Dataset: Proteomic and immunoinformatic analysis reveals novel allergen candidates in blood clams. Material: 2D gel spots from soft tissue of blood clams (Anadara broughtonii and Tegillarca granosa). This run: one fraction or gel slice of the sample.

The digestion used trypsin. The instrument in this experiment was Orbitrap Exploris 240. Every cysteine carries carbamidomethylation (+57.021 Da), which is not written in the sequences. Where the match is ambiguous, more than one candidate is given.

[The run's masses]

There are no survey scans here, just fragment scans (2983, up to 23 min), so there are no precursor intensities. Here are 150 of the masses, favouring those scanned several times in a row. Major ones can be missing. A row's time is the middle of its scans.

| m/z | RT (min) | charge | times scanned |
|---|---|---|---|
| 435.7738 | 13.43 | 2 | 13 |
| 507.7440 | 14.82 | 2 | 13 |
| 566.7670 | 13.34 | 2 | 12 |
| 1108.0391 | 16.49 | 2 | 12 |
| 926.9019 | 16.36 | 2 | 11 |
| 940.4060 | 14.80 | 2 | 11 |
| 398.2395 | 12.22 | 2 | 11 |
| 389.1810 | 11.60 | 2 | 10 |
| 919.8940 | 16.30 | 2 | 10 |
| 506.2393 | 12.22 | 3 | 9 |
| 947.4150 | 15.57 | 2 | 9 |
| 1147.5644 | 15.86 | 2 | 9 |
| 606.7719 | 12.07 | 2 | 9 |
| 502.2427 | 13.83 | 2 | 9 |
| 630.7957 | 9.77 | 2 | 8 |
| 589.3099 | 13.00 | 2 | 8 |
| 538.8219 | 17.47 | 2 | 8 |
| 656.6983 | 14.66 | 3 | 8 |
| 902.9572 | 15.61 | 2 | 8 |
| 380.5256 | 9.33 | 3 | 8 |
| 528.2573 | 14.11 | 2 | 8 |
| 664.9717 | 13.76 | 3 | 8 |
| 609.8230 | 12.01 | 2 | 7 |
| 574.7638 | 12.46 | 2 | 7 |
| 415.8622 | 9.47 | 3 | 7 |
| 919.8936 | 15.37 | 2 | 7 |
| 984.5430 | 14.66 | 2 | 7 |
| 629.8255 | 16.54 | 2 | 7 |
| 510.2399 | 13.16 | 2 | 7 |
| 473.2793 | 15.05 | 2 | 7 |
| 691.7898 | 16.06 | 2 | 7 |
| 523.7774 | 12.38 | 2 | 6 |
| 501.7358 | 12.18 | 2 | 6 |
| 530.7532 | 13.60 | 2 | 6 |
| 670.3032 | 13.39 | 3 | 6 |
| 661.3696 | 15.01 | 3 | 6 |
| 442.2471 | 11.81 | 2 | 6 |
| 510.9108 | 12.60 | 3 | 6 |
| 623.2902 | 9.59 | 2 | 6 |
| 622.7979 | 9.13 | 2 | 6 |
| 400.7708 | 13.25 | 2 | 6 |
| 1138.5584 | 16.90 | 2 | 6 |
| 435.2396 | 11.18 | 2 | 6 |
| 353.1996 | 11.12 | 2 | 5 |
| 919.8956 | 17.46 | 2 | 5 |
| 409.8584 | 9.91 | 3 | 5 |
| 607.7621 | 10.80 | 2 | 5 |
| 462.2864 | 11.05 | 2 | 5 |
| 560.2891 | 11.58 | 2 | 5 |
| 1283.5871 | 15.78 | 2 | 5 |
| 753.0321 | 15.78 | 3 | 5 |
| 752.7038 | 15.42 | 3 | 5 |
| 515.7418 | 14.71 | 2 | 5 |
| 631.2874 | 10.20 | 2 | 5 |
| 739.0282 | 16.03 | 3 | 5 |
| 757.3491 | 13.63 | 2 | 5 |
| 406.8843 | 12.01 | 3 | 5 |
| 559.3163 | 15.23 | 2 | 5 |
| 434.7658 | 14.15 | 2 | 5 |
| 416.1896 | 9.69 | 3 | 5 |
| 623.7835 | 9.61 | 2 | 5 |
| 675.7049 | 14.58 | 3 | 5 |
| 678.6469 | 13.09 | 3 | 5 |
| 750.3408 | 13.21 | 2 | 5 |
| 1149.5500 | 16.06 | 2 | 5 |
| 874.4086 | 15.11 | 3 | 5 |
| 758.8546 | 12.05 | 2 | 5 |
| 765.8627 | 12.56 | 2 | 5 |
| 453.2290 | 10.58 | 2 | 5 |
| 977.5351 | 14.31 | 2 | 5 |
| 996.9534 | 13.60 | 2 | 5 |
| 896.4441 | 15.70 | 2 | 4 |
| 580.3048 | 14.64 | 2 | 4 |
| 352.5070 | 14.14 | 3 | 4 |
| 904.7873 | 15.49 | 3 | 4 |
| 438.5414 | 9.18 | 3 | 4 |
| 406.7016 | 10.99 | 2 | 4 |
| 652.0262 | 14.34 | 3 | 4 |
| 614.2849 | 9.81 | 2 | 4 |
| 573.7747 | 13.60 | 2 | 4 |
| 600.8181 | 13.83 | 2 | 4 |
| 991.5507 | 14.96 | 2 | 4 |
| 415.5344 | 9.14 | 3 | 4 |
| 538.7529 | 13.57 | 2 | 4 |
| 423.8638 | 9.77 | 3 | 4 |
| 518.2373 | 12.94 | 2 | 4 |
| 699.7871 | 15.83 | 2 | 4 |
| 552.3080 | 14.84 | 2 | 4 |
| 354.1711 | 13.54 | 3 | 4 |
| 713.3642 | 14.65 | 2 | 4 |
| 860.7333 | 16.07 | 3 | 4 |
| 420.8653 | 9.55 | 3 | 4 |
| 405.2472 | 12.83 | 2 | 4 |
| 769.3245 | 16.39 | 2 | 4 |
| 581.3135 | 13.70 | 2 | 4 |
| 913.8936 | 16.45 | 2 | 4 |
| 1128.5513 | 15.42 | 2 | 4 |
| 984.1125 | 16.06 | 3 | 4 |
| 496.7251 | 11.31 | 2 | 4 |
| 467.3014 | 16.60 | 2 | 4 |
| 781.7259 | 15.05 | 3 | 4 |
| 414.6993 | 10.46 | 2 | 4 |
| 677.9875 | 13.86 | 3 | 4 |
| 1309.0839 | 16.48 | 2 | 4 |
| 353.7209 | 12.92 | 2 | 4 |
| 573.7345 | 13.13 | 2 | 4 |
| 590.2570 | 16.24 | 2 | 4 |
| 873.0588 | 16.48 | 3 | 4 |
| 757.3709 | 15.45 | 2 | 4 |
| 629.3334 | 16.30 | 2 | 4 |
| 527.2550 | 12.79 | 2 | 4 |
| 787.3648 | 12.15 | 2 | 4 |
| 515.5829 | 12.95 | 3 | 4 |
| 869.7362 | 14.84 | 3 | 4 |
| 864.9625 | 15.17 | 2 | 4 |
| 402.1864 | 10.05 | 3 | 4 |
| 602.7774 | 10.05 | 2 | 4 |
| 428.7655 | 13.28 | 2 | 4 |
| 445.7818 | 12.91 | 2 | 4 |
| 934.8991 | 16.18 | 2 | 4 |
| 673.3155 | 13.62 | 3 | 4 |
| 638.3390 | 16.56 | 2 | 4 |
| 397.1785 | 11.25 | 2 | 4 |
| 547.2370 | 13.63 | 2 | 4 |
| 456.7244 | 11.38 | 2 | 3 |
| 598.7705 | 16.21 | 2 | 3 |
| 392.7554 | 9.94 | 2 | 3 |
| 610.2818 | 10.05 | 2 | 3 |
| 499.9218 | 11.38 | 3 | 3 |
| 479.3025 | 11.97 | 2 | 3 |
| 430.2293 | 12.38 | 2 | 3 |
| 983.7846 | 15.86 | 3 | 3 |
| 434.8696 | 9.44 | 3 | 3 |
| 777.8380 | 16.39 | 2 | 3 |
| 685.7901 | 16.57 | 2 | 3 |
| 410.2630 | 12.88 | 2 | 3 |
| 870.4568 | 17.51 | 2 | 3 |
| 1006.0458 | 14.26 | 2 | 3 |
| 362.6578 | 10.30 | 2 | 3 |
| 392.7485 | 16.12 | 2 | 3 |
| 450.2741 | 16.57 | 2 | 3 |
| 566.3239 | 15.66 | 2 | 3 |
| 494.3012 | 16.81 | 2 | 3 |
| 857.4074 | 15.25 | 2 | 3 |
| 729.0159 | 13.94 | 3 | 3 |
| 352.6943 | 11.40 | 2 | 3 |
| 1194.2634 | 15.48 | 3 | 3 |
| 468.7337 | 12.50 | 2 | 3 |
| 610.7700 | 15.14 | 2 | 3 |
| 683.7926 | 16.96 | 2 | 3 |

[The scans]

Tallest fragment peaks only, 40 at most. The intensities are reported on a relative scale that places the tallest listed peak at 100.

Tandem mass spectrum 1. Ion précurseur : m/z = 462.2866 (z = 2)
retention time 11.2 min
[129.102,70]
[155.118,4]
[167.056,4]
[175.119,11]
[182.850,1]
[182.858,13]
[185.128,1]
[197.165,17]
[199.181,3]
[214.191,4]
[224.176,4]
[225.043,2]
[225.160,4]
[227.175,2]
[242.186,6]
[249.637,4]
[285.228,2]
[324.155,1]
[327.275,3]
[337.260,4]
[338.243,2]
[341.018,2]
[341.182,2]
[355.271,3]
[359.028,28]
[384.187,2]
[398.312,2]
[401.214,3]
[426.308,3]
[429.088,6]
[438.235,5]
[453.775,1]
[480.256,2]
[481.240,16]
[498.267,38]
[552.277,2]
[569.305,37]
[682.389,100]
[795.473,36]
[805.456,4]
Putative peptide: KIIAPPER
Match confidence: fairly confident, 85%
Other candidates: KILAPPER [doubtful, 15%]
Peak annotations under the best match:
- y1, 175.119
- int. IA, 185.128
- int. II-28, 199.181
- a2, 214.191
- b2-18, 224.176
- b2-17, 225.160
- int. II, 227.175
- b2, 242.186
- y4^2, 249.637
- int. PPE, 324.155
- a3, 327.275
- b3-18, 337.260
- b3-17, 338.243
- b3, 355.271
- y3-17, 384.187
- a4, 398.312
- y3, 401.214
- b4, 426.308
- precursor-17^2, 453.775
- y4-18, 480.256
- y4-17, 481.240
- y4, 498.267
- y5-17, 552.277
- y5, 569.305
- y6, 682.389
- y7, 795.473

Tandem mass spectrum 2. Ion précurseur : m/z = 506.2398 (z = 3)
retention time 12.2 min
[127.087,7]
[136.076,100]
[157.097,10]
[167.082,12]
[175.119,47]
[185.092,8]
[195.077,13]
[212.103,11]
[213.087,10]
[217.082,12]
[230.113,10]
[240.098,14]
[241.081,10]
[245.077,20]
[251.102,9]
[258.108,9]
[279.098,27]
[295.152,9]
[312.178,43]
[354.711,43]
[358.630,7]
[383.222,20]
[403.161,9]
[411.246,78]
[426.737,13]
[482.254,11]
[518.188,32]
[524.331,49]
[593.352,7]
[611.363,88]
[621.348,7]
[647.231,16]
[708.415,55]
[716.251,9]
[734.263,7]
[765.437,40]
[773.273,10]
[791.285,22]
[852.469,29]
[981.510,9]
Putative peptide: QEYDESGPSIVHR
Match confidence: confident, 99%
Other candidates: -
Peak annotations:
- imm Y, 136.076
- int. PS-28, 157.097
- int. PS-18, 167.082
- y1, 175.119
- int. PS, 185.092
- int. ES, 217.082
- a2, 230.113
- b2-18, 240.098
- b2-17, 241.081
- int. DE, 245.077
- int. YD-28, 251.102
- b2, 258.108
- int. YD, 279.098
- y2-17, 295.152
- y2, 312.178
- y6^2, 354.711
- y7^2, 383.222
- b3-18, 403.161
- y3, 411.246
- y8^2, 426.737
- y9-18^2, 482.254
- b4-18, 518.188
- y4, 524.331
- y5-18, 593.352
- y5, 611.363
- b5-18, 647.231
- y6, 708.415
- b6-18, 734.263
- y7, 765.437
- b7-18, 791.285
- y8, 852.469
- y9, 981.510

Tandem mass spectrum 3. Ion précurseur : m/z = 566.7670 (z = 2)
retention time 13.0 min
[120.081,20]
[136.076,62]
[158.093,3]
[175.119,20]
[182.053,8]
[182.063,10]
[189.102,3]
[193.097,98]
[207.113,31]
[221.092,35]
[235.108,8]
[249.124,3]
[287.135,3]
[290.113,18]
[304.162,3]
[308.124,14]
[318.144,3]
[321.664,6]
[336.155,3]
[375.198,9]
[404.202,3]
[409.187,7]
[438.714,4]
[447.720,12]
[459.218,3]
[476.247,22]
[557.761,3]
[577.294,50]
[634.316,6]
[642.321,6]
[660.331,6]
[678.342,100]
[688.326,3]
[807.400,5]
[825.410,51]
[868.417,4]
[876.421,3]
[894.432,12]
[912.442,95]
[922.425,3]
Putative peptide: GYSFTTTAER
Match confidence: confident, 99%
Other candidates: -
Peak annotations:
- imm F, 120.081
- imm Y, 136.076
- y1-17, 158.093
- y1, 175.119
- a2, 193.097
- int. SF-28, 207.113
- b2, 221.092
- int. SF, 235.108
- int. FT, 249.124
- y2-17, 287.135
- b3-18, 290.113
- y2, 304.162
- b3, 308.124
- int. SFT-18, 318.144
- int. SFT, 336.155
- y3, 375.198
- y7-18^2, 404.202
- y8-18^2, 447.720
- y4-17, 459.218
- y4, 476.247
- precursor-18^2, 557.761
- y5, 577.294
- y6-18, 660.331
- y6, 678.342
- y7-18, 807.400
- y7, 825.410
- y8-18, 894.432
- y8, 912.442

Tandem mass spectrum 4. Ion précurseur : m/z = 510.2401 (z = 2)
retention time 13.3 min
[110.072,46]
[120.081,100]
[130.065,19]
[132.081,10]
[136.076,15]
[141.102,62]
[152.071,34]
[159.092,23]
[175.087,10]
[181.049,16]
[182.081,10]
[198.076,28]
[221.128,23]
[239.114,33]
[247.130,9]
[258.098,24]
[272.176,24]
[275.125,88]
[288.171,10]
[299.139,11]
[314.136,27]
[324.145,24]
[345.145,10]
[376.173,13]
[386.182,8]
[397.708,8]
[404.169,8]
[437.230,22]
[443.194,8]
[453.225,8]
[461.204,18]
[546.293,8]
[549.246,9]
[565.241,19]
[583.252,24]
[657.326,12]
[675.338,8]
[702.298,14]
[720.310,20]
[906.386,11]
Putative peptide: IWHHTYY
Match confidence: confident, 98%
Other candidates: -
Peak annotations:
- imm H, 110.072
- imm Y, 136.076
- imm W, 159.092
- y1, 182.081
- a2, 272.176
- y2, 345.145
- int. HHT, 376.173
- b3, 437.230
- int. WHH, 461.204
- y4-18, 565.241
- y4, 583.252
- b5-18, 657.326
- b5, 675.338
- y5-18, 702.298
- y5, 720.310
- y6, 906.386

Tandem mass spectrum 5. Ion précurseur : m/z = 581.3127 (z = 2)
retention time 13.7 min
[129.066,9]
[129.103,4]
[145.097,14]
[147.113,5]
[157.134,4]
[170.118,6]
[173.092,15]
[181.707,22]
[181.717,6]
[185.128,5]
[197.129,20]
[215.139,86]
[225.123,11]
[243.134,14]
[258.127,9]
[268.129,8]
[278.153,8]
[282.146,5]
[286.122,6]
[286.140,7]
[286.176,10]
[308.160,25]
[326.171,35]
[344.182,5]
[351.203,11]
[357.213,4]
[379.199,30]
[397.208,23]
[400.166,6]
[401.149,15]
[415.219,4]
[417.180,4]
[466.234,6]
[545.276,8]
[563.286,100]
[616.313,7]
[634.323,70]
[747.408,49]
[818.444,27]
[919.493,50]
Putative peptide: EITALAPSTMK
Match confidence: confident, 99%
Other candidates: -
Peak annotations:
- y1-18, 129.103
- int. TA-28, 145.097
- y1, 147.113
- int. AL-28, 157.134
- int. TA, 173.092
- int. AL, 185.128
- a2, 215.139
- b2-18, 225.123
- b2, 243.134
- int. PST-18, 268.129
- y2, 278.153
- y5^2, 282.146
- int. PST, 286.140
- int. ITA, 286.176
- b3-18, 326.171
- b3, 344.182
- int. TALA, 357.213
- y3, 379.199
- b4-18, 397.208
- b4, 415.219
- int. PSTM, 417.180
- y4, 466.234
- y5-18, 545.276
- y5, 563.286
- y6-18, 616.313
- y6, 634.323
- y7, 747.408
- y8, 818.444
- y9, 919.493

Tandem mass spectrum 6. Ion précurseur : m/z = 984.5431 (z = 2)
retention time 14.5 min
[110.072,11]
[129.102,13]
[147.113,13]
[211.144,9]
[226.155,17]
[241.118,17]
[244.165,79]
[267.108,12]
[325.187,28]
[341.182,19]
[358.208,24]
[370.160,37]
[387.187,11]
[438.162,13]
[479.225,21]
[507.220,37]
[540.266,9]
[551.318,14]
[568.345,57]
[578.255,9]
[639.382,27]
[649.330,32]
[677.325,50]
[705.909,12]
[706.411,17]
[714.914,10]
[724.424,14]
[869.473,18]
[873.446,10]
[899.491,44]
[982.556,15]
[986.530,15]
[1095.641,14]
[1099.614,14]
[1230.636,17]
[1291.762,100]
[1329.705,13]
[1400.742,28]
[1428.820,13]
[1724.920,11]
Putative peptide: IAPEEHPVLLTEAPLNPK
Match confidence: confident, 99%
Other candidates: -
Peak annotations:
- imm H, 110.072
- y1-18, 129.102
- y1, 147.113
- int. PL, 211.144
- y2-18, 226.155
- y2, 244.165
- int. EH, 267.108
- int. PLN, 325.187
- y3-17, 341.182
- y3, 358.208
- b5, 540.266
- y5-17, 551.318
- y5, 568.345
- y6, 639.382
- a6, 649.330
- b6, 677.325
- y13-18^2, 705.909
- y13-18^2 isotope, 706.411
- y13^2, 714.914
- y8, 869.473
- b8, 873.446
- y9, 982.556
- b9, 986.530
- y10, 1095.641
- b10, 1099.614
- y12, 1291.762
- b12, 1329.705
- b13, 1400.742
- y13, 1428.820
- b16, 1724.920

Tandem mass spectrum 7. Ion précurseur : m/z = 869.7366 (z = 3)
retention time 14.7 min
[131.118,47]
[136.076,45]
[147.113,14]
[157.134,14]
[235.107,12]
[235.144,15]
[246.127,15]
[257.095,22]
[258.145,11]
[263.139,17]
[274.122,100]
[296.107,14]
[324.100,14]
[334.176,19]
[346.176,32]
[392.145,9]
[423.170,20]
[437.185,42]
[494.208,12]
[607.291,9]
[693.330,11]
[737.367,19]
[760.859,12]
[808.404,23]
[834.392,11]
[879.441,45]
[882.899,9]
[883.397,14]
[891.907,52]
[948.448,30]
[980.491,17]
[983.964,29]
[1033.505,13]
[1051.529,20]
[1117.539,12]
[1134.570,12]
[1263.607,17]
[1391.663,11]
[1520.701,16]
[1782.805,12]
Putative peptide: LCYVALDFEQEMQTAASSSSLEK
Match confidence: fairly confident, 90%
Other candidates: -
Peak annotations:
- imm Y, 136.076
- y1, 147.113
- int. YV-28, 235.144
- a2, 246.127
- y2-18, 258.145
- int. YV, 263.139
- b2, 274.122
- int. CY-28, 296.107
- int. CY, 324.100
- int. YVA, 334.176
- int. DFE, 392.145
- int. CYV, 423.170
- b3, 437.185
- int. CYVA, 494.208
- b5, 607.291
- y7, 737.367
- y8, 808.404
- y9, 879.441
- y10, 980.491

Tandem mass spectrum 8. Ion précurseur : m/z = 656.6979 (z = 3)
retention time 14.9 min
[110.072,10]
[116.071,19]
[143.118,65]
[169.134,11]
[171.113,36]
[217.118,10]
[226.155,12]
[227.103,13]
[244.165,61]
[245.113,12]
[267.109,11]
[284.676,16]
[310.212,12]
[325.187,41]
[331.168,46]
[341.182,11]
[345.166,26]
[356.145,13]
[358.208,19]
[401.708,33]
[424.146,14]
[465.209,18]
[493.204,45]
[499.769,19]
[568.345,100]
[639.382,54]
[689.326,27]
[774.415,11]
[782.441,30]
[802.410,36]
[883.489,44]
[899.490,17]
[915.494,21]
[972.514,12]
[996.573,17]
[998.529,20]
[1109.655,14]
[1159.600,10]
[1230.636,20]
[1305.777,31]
Putative peptide: VAPEEHPILLTEAPLNPK
Match confidence: fairly confident, 90%
Other candidates: -
Peak annotations:
- imm H, 110.072
- a2, 143.118
- b2, 171.113
- y2-18, 226.155
- int. PE, 227.103
- y2, 244.165
- int. EH, 267.109
- y5^2, 284.676
- int. PLN, 325.187
- y3-17, 341.182
- int. PEE, 356.145
- y3, 358.208
- int. PEEH, 493.204
- y5, 568.345
- y6, 639.382
- y16^2, 899.490
- y12, 1305.777

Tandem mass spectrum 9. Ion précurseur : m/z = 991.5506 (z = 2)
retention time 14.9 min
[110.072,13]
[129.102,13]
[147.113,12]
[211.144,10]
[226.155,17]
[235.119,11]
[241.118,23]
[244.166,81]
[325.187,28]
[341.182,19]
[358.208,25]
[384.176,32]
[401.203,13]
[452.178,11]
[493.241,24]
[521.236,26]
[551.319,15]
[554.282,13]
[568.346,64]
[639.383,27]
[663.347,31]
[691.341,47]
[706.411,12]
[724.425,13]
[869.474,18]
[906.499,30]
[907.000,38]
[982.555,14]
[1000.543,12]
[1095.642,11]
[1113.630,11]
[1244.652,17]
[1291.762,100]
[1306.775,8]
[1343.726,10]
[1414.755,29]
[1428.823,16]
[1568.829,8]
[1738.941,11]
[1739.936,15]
Putative peptide: IAPEEHPILLTEAPLNPK
Match confidence: fairly confident, 90%
Other candidates: -
Peak annotations:
- imm H, 110.072
- y1-18, 129.102
- y1, 147.113
- int. PI, 211.144
- y2-18, 226.155
- int. HP, 235.119
- y2, 244.166
- int. PLN, 325.187
- y3-17, 341.182
- y3, 358.208
- y5-17, 551.319
- y5, 568.346
- y6, 639.383
- y8, 869.474
- y9, 982.555
- b9, 1000.543
- y10, 1095.642
- b10, 1113.630
- b12, 1343.726
- b13, 1414.755
- b16, 1738.941
- b16 isotope, 1739.936

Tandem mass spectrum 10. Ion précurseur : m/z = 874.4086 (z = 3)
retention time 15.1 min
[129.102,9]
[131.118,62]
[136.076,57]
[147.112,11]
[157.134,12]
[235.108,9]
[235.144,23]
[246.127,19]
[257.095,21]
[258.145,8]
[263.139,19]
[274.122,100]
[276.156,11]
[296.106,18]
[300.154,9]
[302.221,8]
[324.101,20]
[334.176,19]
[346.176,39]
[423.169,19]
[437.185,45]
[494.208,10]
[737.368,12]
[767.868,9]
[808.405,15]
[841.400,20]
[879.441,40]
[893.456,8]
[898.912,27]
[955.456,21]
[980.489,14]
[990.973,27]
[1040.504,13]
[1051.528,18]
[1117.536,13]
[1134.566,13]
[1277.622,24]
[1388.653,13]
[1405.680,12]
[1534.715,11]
Putative peptide: LCYVALDFEQEMQTAATSSSLEK
Match confidence: tentative, 60%
Other candidates: -
Peak annotations:
- y1-18, 129.102
- imm Y, 136.076
- y1, 147.112
- a2, 246.127
- y2-18, 258.145
- b2, 274.122
- y2, 276.156
- int. ALD, 300.154
- int. YVA, 334.176
- int. CYV, 423.169
- b3, 437.185
- int. CYVA, 494.208
- y9, 893.456

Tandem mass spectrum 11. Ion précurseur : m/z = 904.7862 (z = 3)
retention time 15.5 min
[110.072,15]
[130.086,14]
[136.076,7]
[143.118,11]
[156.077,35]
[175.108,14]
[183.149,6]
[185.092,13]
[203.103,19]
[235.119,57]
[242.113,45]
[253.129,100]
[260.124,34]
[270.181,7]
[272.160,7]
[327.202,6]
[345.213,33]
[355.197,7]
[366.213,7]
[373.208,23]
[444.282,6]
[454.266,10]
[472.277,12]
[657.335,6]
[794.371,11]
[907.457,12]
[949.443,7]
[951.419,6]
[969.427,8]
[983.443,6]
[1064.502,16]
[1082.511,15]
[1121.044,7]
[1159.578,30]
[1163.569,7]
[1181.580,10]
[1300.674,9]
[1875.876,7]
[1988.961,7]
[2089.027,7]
Putative peptide: TTGIVLDSGDGVTHTVPIYEGYALPH
Match confidence: fairly confident, 90%
Other candidates: -
Peak annotations:
- imm H, 110.072
- imm Y, 136.076
- y1, 156.077
- a2, 175.108
- b2-18, 185.092
- b2, 203.103
- y2-18, 235.119
- b3-18, 242.113
- y2, 253.129
- b3, 260.124
- int. GIV, 270.181
- int. TGI, 272.160
- a4, 345.213
- b4-18, 355.197
- y3, 366.213
- b4, 373.208
- a5, 444.282
- b5-18, 454.266
- b5, 472.277
- y6, 657.335
- y8, 949.443
- y20^2, 1064.502
- y21^2, 1121.044
- y10, 1159.578

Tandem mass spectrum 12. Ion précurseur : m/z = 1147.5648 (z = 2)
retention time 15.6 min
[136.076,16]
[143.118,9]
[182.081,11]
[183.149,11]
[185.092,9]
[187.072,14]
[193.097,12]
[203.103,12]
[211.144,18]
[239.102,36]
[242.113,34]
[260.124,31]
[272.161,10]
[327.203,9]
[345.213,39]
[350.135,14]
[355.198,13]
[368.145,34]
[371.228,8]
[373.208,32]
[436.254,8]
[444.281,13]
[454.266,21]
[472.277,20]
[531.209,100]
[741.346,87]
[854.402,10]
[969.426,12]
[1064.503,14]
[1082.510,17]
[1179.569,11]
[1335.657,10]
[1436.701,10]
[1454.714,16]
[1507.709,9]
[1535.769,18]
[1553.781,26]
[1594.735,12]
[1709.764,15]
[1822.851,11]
Compared with scan 11, this peptide measures about 418.22 Da lighter. Shared peaks include that scan's b2, b3, b4 and b5. Moved by the same mass: that scan's y8 to 531.209 (y4 here), y10 to 741.346 (y6 here).
Putative peptide: TTGIVLDSGDGVTHTVPIYEGY
Match confidence: confident, 99%
Other candidates: -
Peak annotations:
- imm Y, 136.076
- y1, 182.081
- int. PI-28, 183.149
- b2-18, 185.092
- int. EG, 187.072
- b2, 203.103
- int. PI, 211.144
- y2, 239.102
- b3-18, 242.113
- b3, 260.124
- int. TGI, 272.161
- a4, 345.213
- y3-18, 350.135
- b4-18, 355.198
- y3, 368.145
- int. TGIV, 371.228
- b4, 373.208
- a5, 444.281
- b5-18, 454.266
- b5, 472.277
- y4, 531.209
- y6, 741.346
- y10, 1179.569
- y12, 1335.657
- b15-18, 1436.701
- b15, 1454.714
- y14, 1507.709
- b16-18, 1535.769
- b16, 1553.781
- y15, 1594.735
- y16, 1709.764
- y17, 1822.851

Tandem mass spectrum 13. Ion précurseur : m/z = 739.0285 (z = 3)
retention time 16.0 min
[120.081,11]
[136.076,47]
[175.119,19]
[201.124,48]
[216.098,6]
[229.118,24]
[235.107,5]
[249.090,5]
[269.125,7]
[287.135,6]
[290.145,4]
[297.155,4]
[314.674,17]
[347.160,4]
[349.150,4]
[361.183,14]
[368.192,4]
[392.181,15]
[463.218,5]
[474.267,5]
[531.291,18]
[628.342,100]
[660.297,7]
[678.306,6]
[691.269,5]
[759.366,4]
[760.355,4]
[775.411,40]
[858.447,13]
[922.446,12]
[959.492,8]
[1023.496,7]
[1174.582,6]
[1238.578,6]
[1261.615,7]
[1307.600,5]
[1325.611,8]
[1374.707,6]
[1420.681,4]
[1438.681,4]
Putative peptide: DLYANTVLSGGTTM[Oxidation]FPGIADR
Match confidence: confident, 98%
Other candidates: -
Peak annotations:
- imm F, 120.081
- imm Y, 136.076
- y1, 175.119
- a2, 201.124
- int. NT, 216.098
- b2, 229.118
- int. YA, 235.107
- int. TM[Oxidation], 249.090
- int. ANT-18, 269.125
- int. ANT, 287.135
- y2, 290.145
- y6^2, 314.674
- int. YAN, 349.150
- y3, 361.183
- b3, 392.181
- b4, 463.218
- y4, 474.267
- y5, 531.291
- y6, 628.342
- b6-18, 660.297
- b6, 678.306
- b7-18, 759.366
- b7-17, 760.355
- y7, 775.411
- y8-64, 858.447
- y8, 922.446
- b9-18, 959.492
- y9, 1023.496
- b12-18, 1174.582
- y12, 1238.578
- y13-64, 1261.615
- y13-18, 1307.600
- y13, 1325.611
- y14-64, 1374.707
- y14-18, 1420.681

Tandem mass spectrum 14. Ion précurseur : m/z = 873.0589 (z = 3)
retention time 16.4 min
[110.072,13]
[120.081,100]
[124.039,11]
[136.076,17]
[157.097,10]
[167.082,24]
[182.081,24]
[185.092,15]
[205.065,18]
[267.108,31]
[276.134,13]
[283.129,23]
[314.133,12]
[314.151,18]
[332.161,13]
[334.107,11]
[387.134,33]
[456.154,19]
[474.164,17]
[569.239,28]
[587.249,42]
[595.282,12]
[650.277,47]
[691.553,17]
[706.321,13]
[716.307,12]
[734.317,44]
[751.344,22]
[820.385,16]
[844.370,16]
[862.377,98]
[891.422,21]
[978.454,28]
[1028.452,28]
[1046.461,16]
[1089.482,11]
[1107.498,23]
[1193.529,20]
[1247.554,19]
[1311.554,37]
Putative peptide: CPESLFQPSFLGM[Oxidation]ESAGIHETTY
Match confidence: confident, 99%
Other candidates: -
Peak annotations:
- imm H, 110.072
- imm F, 120.081
- imm Y, 136.076
- int. PS-28, 157.097
- int. PS-18, 167.082
- y1, 182.081
- int. PS, 185.092
- int. GM[Oxidation], 205.065
- int. HE, 267.108
- int. FQ, 276.134
- y2, 283.129
- int. PES, 314.133
- int. PSF-18, 314.151
- int. PSF, 332.161
- int. GM[Oxidation]E, 334.107
- b3, 387.134
- b4-18, 456.154
- b4, 474.164
- b5-18, 569.239
- b5, 587.249
- y5, 650.277
- a6, 706.321
- b6-18, 716.307
- b6, 734.317
- y7, 820.385
- b7-18, 844.370
- b7, 862.377
- y8, 891.422
- y9, 978.454
- b9-18, 1028.452
- b9, 1046.461
- y10-18, 1089.482
- y10, 1107.498
- b10, 1193.529
- y12-64, 1247.554
- y12, 1311.554

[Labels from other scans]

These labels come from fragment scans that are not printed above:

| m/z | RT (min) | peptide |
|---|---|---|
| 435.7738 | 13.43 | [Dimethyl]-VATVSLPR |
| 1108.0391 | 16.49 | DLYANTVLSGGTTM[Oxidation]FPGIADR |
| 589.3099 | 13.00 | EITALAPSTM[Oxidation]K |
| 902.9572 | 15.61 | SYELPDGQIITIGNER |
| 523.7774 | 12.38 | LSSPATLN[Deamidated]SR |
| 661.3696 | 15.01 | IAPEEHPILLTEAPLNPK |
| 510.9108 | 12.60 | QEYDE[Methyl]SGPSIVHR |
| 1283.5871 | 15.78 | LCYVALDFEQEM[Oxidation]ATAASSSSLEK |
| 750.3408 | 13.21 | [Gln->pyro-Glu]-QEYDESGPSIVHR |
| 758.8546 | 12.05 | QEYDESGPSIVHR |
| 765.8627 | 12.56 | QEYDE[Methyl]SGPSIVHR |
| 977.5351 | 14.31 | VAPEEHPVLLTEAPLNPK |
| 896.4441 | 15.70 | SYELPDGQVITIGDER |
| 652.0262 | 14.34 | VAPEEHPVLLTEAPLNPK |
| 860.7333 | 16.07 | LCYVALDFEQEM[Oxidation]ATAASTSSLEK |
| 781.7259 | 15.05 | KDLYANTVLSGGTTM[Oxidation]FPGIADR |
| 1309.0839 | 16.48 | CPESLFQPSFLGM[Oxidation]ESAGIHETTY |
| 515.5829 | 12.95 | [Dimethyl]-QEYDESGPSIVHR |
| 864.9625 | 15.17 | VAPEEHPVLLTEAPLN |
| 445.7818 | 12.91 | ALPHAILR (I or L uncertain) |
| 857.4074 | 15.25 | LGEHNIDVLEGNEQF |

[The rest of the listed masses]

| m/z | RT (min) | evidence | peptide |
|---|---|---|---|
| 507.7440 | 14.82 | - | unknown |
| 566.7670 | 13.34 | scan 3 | GYSFTTTAER |
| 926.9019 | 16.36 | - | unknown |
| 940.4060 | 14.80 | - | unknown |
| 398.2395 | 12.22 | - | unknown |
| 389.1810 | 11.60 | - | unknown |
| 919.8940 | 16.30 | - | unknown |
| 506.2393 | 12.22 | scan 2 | QEYDESGPSIVHR |
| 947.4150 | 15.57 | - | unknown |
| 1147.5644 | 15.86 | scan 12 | TTGIVLDSGDGVTHTVPIYEGY |
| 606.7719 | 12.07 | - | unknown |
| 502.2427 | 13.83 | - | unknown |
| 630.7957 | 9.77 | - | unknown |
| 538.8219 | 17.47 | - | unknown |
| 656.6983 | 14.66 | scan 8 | VAPEEHPILLTEAPLNPK |
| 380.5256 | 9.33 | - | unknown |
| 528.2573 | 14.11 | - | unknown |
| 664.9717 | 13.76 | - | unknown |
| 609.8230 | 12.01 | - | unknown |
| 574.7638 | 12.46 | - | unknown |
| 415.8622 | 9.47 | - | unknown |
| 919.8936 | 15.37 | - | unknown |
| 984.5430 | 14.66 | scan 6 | IAPEEHPVLLTEAPLNPK |
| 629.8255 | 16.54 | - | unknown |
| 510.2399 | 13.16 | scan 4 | IWHHTYY |
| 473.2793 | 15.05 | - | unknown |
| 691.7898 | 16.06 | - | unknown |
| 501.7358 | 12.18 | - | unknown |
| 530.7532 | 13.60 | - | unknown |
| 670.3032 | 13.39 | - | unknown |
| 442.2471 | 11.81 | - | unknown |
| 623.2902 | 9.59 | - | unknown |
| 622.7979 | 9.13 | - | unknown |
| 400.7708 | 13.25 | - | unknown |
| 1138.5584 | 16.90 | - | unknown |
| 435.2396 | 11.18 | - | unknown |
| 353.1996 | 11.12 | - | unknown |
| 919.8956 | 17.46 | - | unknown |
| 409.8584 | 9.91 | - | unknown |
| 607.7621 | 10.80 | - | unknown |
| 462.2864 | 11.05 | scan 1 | KIIAPPER |
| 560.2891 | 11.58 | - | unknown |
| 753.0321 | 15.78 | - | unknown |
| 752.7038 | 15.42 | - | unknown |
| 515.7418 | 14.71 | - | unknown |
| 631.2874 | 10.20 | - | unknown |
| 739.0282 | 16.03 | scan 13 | DLYANTVLSGGTTM[Oxidation]FPGIADR |
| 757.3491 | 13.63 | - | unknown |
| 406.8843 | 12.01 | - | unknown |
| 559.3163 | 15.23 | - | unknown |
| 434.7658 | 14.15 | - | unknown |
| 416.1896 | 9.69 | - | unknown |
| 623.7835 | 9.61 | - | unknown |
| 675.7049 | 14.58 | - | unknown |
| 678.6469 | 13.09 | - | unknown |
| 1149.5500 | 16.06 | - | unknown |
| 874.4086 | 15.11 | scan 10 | LCYVALDFEQEMQTAATSSSLEK (uncertain) |
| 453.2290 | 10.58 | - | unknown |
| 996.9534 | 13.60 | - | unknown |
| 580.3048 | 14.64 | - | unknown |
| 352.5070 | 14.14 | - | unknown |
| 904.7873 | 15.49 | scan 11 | TTGIVLDSGDGVTHTVPIYEGYALPH |
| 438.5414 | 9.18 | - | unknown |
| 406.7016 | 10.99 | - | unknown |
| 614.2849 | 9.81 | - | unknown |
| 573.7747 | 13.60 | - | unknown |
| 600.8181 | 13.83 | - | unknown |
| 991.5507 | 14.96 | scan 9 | IAPEEHPILLTEAPLNPK |
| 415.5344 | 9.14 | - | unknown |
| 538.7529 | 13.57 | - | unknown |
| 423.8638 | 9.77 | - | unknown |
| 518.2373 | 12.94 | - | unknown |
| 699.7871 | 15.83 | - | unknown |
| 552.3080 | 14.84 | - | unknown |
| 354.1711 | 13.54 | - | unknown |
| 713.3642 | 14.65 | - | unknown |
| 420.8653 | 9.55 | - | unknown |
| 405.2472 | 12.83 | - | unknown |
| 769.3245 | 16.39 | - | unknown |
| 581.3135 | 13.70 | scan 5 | EITALAPSTMK |
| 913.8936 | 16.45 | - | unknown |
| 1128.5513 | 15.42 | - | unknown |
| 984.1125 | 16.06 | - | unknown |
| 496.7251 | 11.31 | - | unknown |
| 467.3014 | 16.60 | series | likely a PEG-type polymer or detergent, one of a series 44.026 Da apart in neutral mass |
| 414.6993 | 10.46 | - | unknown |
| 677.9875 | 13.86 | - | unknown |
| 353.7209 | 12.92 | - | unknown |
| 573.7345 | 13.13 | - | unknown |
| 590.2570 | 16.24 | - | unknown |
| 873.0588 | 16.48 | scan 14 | CPESLFQPSFLGM[Oxidation]ESAGIHETTY |
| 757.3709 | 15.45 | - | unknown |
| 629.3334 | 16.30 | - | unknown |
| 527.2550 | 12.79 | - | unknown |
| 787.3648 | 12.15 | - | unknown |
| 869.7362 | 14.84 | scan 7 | LCYVALDFEQEMQTAASSSSLEK |
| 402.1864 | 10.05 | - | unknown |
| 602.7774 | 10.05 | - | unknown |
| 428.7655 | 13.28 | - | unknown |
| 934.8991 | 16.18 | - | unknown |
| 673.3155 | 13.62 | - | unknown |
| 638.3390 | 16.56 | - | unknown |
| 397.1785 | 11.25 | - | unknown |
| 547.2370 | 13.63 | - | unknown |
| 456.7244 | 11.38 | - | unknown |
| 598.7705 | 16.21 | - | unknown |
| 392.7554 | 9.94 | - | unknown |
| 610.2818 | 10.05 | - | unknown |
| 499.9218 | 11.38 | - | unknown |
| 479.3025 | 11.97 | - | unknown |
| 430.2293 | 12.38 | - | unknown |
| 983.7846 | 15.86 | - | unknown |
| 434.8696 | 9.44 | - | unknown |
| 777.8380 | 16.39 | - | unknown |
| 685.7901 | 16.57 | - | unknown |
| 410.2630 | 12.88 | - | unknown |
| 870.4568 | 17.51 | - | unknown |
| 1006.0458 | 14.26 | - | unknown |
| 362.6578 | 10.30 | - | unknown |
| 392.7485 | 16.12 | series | likely a PEG-type polymer or detergent, one of a series 44.026 Da apart in neutral mass |
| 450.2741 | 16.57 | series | likely a PEG-type polymer or detergent, one of a series 44.026 Da apart in neutral mass |
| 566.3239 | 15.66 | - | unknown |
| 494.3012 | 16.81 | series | likely a PEG-type polymer or detergent, one of a series 44.026 Da apart in neutral mass |
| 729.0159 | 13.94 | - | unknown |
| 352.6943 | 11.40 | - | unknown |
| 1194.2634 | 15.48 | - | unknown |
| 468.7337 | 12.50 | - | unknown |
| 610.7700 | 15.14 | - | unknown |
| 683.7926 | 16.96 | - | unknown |